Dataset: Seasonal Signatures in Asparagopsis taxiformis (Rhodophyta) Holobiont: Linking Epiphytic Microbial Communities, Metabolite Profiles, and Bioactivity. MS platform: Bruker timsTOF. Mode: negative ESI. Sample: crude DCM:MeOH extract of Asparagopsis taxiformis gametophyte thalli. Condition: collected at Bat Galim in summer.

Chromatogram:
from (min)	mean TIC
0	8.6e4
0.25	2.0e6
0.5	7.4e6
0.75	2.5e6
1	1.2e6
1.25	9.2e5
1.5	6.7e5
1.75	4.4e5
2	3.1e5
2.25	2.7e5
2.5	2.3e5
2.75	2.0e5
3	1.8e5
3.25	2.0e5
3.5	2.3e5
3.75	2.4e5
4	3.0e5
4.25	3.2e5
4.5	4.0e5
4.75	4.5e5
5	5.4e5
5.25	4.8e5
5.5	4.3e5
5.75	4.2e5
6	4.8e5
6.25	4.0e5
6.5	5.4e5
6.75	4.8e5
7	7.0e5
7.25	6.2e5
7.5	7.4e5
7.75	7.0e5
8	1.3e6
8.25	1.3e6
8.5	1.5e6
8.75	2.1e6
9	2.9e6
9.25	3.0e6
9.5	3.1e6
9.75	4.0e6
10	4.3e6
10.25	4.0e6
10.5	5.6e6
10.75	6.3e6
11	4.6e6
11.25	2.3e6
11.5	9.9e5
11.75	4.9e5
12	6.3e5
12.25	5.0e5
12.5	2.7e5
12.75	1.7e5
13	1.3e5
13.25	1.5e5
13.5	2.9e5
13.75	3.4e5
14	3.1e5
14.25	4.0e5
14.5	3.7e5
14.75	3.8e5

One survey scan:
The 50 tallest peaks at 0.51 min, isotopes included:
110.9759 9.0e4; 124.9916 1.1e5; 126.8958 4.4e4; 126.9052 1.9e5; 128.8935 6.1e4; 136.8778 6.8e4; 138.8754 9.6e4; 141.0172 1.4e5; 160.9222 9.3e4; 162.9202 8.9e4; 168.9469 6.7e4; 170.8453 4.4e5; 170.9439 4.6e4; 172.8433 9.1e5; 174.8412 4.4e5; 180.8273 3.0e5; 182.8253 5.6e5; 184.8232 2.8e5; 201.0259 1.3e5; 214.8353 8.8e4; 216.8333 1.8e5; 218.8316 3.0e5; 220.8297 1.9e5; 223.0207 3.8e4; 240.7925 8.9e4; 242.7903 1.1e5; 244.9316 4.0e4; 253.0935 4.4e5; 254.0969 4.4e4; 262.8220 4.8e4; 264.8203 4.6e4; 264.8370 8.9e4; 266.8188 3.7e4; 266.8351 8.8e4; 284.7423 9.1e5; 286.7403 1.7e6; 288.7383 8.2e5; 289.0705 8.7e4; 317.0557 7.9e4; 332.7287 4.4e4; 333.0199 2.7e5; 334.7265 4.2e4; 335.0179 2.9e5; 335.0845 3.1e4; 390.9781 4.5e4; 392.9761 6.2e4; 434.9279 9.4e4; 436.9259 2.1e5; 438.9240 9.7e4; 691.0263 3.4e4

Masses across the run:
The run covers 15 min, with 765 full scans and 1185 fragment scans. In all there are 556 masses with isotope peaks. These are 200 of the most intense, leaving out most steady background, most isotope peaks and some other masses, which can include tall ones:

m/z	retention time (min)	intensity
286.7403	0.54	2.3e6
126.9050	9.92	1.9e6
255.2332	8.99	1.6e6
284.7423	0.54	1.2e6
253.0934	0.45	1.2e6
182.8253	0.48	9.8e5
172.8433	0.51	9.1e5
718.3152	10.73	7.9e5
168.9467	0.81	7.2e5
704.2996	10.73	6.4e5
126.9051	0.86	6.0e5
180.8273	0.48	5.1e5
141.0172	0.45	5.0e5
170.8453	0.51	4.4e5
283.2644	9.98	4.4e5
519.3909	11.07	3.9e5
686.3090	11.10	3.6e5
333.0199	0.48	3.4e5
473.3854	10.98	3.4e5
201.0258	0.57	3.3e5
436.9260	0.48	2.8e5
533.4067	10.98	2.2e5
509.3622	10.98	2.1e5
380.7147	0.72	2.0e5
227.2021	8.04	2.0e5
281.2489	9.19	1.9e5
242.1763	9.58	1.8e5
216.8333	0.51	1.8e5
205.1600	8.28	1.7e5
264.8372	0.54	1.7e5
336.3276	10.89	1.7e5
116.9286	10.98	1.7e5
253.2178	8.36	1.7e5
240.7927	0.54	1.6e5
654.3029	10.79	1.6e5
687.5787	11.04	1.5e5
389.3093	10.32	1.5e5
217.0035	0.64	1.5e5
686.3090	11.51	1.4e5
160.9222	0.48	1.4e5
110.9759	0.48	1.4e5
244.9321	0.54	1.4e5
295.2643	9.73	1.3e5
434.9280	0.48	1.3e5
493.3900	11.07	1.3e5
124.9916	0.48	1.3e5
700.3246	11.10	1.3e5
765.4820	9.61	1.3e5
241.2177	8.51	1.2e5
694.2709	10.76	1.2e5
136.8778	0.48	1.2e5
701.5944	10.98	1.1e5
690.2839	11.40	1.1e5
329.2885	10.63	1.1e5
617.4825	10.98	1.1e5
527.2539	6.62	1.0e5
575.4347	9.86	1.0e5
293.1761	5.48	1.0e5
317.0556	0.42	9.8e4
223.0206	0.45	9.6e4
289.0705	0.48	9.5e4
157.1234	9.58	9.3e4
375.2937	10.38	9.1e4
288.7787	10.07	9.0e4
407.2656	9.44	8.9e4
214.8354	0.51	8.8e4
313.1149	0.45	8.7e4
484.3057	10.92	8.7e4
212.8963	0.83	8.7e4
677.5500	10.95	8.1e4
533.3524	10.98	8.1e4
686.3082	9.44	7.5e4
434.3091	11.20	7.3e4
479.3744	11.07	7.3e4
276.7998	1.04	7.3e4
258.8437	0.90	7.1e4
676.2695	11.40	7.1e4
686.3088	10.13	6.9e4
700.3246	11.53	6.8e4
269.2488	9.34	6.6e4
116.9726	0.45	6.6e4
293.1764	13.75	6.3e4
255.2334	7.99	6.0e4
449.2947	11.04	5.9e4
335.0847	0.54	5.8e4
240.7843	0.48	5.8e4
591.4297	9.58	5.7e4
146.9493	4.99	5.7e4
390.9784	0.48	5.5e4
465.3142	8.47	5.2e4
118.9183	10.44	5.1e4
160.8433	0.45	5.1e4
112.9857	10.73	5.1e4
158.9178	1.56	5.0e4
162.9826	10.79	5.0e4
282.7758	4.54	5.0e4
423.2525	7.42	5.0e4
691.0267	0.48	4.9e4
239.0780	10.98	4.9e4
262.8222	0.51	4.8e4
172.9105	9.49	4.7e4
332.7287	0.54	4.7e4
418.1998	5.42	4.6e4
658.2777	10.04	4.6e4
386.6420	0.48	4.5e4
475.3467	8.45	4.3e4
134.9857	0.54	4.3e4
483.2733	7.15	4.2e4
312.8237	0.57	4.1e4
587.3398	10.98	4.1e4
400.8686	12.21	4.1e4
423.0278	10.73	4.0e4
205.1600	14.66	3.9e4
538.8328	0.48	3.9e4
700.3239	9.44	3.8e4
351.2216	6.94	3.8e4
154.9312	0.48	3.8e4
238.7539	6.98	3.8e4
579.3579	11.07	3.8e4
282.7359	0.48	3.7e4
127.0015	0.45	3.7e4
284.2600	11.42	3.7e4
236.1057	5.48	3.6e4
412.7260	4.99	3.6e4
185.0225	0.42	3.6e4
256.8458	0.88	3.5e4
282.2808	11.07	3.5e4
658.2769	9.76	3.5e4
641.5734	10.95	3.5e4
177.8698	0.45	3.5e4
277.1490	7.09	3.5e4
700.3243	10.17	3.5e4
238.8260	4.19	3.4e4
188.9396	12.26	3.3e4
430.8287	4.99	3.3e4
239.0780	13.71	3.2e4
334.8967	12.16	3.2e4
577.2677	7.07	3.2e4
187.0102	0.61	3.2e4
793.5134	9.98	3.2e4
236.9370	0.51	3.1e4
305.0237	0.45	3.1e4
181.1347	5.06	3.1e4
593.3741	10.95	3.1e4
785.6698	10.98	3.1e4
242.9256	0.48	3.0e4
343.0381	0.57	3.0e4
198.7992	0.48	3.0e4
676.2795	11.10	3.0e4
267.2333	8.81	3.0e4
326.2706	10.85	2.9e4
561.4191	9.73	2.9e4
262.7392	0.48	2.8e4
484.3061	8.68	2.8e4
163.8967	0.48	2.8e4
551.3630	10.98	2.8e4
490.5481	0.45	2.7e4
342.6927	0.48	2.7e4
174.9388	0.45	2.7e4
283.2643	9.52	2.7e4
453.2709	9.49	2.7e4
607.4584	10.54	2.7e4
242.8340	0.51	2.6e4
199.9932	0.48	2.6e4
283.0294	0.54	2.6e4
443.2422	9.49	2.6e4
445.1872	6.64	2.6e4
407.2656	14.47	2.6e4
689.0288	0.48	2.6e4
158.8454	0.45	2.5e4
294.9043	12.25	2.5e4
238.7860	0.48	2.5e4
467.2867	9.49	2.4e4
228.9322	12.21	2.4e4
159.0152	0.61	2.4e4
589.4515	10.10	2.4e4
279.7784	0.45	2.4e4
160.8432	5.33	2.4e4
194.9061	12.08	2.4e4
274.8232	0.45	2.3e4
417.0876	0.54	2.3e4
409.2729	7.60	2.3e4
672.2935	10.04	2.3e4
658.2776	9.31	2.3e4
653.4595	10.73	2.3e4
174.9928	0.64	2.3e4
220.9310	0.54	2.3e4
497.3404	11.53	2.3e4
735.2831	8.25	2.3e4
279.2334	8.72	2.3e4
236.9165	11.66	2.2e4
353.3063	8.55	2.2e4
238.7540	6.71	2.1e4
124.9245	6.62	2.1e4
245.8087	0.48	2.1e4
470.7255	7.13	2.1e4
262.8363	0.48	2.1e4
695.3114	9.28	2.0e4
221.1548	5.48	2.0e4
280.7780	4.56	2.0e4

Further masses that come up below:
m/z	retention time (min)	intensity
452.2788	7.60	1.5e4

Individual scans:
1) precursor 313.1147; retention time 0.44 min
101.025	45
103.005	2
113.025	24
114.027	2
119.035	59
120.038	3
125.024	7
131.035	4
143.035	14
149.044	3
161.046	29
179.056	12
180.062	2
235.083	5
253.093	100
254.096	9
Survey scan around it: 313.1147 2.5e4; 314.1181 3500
Likely formula C9H18O8 ([M+CH3COO]-, ion C11H21O10-).
Chance of each structure for C9H18O8 [M+CH3COO]-:
- 3-(2,3-dihydroxypropoxy)-6-(hydroxymethyl)oxane-2,4,5-triol, OCC(O)COC1C(O)OC(CO)C(O)C1O: 19%
- OCC(O)COC1OC(CO)C(O)C(O)C1O: 12%
- 2-(alpha-galactosyl)glycerol, OCC(CO)OC1OC(CO)C(O)C(O)C1O: 9%
- 6-(2,3-dihydroxypropoxymethyl)oxane-2,3,4,5-tetrol, OCC(O)COCC1OC(O)C(O)C(O)C1O: 3%
- none of these: 57%
Peak formulas, by exact mass:
- 101.025 C4H5O3-
- 113.025 C5H5O3-
- 119.035 C4H7O4-
- 125.024 C6H5O3-
- 131.035 C5H7O4-
- 143.035 C6H7O4-
- 161.046 C6H9O5-
- 179.056 C6H11O6-
- 235.083 C9H15O7- loss of C2H6O3
- 253.093 C9H17O8- loss of C2H4O2

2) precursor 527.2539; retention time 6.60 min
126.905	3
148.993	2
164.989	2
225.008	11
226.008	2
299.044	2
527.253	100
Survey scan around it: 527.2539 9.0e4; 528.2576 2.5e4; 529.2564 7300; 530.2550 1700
Lipid SQMG 14:0 (C23H44O11S, [M-H]-); chains and positions are not fixed.
Peak formulas, by exact mass:
- 225.008 C6H9O7S-
- 299.044 C9H15O9S-
- 527.253 precursor

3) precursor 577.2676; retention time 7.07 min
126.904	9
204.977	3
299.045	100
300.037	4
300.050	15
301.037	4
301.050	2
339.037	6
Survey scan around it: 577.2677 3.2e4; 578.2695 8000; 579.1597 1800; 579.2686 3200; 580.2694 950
Tentatively the lipid SQMG 16:0 (C25H48O11S, [M+Na-2H]-). This ion alone may not settle the call.
Peak formulas, by exact mass:
- 299.045 C9H15O9S-
- 339.037 C9H16NaO10S-

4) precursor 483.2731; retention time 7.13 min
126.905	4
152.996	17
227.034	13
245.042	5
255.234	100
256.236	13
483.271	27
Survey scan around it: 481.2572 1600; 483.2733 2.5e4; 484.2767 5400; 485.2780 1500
[M-H]- of LPG 16:0, C22H45O9P (rule-based lipid annotation). Branching and the place of the chain on the backbone are not determined.
Peak formulas, by exact mass:
- 152.996 C3H6O5P-
- 227.034 C6H12O7P-
- 255.234 C16H31O2-
- 483.271 precursor

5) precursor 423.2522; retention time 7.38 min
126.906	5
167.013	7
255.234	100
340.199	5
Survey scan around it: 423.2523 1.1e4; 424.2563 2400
Likely formula C20H41O7P ([M-H]-, ion C20H40O7P-).
Chance of each structure for C20H41O7P [M-H]-:
- CCCCCCCCCCCCCCCC(=O)OCC(O)COP(=O)(O)OC: 37%
- (2-methoxy-3-phosphonooxypropyl) hexadecanoate, CCCCCCCCCCCCCCCC(=O)OCC(COP(=O)(O)O)OC: 6%
- (4-hexadecanoyloxy-4,4-dihydroxybutyl)phosphonic acid, CCCCCCCCCCCCCCCC(=O)OC(O)(O)CCCP(=O)(O)O: 6%
- none of these: 51%
Peak formulas, by exact mass:
- 255.234 C16H31O2-

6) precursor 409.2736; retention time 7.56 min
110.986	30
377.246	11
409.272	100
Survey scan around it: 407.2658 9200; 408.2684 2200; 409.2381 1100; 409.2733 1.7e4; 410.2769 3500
Likely formula C20H43O6P ([M-H]-, ion C20H42O6P-). Likely class: Glycerophospholipids.
Chance of each structure for C20H43O6P [M-H]-:
- mlpa(O-16:0), CCCCCCCCCCCCCCCCOCC(O)COP(=O)(O)OC: 48%
- CCCCCCCCCCCCCCCCOCC(CO)OP(=O)(O)OC (in silico): 3%
- none of these: 49%
Peak formulas, by exact mass:
- 110.986 CH4O4P-
- 377.246 C19H38O5P- loss of CH4O
- 409.272 precursor

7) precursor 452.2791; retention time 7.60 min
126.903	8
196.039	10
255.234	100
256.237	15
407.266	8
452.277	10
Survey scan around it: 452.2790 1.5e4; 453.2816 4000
Level 3: LPE 16:0 | C21H44NO7P | [M-H]-. Branching and the place of the chain on the backbone are not determined.
Peak formulas, by exact mass:
- 196.039 C5H11NO5P-
- 452.277 precursor

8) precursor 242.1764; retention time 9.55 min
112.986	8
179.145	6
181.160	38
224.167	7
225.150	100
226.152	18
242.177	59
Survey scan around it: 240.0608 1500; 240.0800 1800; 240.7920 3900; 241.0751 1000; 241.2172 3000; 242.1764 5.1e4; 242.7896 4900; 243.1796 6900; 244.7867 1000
Likely formula C13H25NO3 ([M-H]-, ion C13H24NO3-). Likely class: Fatty Acyls.
Chance of each structure for C13H25NO3 [M-H]-:
- 13-amino-13-oxotridecanoic acid, NC(=O)CCCCCCCCCCCC(=O)O (in silico): 18%
- none of these: 82%
Peak formulas, by exact mass:
- 179.145 C12H19O- loss of CH5NO2
- 181.160 C12H21O- loss of CH3NO2
- 224.167 C13H22NO2- loss of H2O
- 225.150 C13H21O3- loss of NH3
- 242.177 precursor

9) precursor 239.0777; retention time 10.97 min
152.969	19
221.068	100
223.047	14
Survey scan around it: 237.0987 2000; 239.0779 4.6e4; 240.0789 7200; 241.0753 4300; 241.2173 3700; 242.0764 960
Likely formula C8H16O8 ([M-H]-, ion C8H15O8-). A better scan would help confirm this.
Chance of each structure for C8H16O8 [M-H]-:
- 3,4,5,6,7,8-hexahydroxyoctanoic acid, O=C(O)CC(O)C(O)C(O)C(O)C(O)CO: 5%
- cyclooctane-1,2,3,4,5,6,7,8-octol, OC1C(O)C(O)C(O)C(O)C(O)C(O)C1O: 5%
- 2,4,5,6,7,8-hexahydroxyoctanoic acid, O=C(O)C(O)CC(O)C(O)C(O)C(O)CO (in silico): 3%
- none of these: 87%
Peak formulas, by exact mass:
- 221.068 C8H13O7- loss of H2O

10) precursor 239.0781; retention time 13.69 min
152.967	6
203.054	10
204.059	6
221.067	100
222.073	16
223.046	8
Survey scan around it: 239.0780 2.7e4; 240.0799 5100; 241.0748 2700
Likely formula C8H16O8 ([M-H]-, ion C8H15O8-). A better scan would help confirm this.
Peak formulas, by exact mass:
- 221.067 C8H13O7- loss of H2O
- 223.046 C7H11O8- loss of CH4

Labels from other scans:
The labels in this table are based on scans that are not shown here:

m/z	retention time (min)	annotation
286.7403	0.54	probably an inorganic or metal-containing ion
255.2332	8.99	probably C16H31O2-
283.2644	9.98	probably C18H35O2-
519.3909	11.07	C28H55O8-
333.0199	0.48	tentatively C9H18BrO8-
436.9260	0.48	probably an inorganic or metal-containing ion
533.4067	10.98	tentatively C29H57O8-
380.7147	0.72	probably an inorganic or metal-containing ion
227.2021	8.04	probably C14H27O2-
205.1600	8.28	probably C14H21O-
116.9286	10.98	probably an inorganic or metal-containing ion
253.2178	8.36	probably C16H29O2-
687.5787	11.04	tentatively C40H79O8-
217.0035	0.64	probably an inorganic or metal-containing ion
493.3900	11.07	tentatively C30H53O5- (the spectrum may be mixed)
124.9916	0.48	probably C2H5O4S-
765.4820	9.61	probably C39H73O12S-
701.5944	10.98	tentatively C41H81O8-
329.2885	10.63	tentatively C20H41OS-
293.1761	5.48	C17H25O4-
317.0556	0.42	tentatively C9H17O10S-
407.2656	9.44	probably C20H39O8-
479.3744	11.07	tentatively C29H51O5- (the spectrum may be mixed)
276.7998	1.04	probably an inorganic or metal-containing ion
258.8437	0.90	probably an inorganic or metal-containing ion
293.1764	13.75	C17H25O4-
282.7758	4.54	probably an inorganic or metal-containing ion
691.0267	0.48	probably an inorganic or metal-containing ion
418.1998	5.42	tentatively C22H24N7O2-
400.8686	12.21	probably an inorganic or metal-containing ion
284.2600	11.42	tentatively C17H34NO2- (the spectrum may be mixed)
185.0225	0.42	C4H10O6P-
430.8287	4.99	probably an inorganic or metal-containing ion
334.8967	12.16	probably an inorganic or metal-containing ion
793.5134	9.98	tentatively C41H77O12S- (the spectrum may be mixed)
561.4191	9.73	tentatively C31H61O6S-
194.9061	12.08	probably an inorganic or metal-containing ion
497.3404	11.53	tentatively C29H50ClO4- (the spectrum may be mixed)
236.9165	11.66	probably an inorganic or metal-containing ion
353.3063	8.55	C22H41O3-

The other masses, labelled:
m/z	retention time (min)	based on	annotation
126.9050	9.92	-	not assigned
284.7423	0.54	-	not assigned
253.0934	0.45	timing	probably [M-H]- of the molecule that gives 313.1149 (C9H18O8)
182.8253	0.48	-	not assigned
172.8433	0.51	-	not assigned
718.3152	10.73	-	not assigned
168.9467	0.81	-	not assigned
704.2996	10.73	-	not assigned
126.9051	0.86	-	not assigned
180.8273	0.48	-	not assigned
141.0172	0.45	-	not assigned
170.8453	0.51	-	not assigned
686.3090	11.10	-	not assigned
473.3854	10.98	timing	probably [M-H]- of the molecule that gives 519.3909 (C27H54O6)
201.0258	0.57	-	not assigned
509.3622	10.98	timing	probably [M+Cl]- of the molecule that gives 519.3909 (C27H54O6)
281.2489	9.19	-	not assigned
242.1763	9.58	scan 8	probably C13H25NO3 [M-H]-
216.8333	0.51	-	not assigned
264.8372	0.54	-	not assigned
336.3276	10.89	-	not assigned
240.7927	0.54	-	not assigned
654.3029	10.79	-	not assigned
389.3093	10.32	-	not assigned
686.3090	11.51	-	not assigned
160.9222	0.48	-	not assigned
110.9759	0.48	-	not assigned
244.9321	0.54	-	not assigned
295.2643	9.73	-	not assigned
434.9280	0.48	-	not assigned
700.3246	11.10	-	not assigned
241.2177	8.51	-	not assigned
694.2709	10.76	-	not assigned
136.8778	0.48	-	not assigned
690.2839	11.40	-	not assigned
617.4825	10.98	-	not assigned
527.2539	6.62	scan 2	SQMG 14:0, C23H44O11S [M-H]-
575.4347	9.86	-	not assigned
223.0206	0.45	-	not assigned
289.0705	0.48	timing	probably [M+Cl]- of the molecule that gives 313.1149 (C9H18O8)
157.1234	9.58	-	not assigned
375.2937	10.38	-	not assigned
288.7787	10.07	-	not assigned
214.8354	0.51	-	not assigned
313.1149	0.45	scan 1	probably C9H18O8 [M+CH3COO]-
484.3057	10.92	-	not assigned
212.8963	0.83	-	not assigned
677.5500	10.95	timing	probably [M+Cl]- of the molecule that gives 687.5787 (tentatively C39H78O6)
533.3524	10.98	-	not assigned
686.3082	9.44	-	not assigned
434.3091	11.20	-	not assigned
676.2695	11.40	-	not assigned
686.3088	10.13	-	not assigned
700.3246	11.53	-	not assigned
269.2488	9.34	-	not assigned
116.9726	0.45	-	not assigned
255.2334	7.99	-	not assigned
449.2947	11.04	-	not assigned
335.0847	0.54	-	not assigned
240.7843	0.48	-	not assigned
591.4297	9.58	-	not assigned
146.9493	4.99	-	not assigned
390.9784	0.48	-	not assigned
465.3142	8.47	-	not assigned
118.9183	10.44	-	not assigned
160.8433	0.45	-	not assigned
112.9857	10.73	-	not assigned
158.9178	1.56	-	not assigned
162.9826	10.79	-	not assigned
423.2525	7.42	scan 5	probably C20H41O7P [M-H]-
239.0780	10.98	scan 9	probably C8H16O8 [M-H]-
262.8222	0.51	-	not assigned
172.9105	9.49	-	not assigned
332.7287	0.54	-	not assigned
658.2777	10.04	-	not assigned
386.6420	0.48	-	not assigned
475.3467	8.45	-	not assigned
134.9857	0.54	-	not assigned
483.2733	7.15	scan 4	LPG 16:0, C22H45O9P [M-H]-
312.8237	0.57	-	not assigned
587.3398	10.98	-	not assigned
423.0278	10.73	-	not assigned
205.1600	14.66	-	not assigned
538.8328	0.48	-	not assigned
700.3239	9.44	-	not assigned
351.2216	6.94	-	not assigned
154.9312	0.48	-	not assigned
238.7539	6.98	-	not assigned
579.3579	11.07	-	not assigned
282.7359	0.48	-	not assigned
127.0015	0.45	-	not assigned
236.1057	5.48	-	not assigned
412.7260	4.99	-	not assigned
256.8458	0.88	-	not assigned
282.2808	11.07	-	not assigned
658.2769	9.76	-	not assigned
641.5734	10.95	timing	probably [M-H]- of the molecule that gives 687.5787 (tentatively C39H78O6)
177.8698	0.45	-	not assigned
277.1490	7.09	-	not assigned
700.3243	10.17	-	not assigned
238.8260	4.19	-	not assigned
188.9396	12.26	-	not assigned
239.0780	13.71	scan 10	probably C8H16O8 [M-H]-
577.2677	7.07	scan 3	tentatively SQMG 16:0, C25H48O11S [M+Na-2H]-
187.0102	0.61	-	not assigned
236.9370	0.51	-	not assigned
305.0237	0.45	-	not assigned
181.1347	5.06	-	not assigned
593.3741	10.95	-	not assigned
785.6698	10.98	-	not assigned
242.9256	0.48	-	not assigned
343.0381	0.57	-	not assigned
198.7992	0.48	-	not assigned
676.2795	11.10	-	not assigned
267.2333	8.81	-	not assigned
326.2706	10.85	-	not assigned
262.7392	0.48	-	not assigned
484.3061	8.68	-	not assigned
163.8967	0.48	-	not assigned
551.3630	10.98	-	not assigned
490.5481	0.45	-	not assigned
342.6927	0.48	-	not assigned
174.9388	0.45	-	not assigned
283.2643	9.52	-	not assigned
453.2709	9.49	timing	probably [M+HCOO]- of the molecule that gives 407.2656 (C20H40O8)
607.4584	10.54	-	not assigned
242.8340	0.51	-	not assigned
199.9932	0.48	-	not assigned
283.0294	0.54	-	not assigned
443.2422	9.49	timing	probably [M+Cl]- of the molecule that gives 407.2656 (C20H40O8)
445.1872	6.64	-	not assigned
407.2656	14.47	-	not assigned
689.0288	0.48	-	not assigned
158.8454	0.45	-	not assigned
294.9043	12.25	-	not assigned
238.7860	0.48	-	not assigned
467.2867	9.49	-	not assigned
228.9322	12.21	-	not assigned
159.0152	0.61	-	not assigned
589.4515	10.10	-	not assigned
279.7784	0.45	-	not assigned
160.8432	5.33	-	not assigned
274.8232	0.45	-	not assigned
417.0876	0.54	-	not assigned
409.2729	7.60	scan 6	probably C20H43O6P [M-H]-
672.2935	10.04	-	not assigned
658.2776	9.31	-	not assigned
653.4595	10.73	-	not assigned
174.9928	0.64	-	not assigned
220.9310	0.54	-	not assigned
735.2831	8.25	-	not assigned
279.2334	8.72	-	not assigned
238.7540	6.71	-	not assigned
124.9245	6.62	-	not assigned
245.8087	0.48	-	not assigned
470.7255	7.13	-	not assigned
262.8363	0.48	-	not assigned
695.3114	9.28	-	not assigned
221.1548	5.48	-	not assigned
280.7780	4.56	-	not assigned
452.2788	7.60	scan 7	LPE 16:0, C21H44NO7P [M-H]-

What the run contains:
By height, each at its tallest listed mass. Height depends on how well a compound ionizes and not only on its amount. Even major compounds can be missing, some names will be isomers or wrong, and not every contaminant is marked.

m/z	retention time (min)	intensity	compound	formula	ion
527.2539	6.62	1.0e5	SQMG 14:0	C23H44O11S	[M-H]-
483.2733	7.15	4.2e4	LPG 16:0	C22H45O9P	[M-H]-
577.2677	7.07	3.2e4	tentatively SQMG 16:0	C25H48O11S	[M+Na-2H]-
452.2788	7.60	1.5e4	LPE 16:0	C21H44NO7P	[M-H]-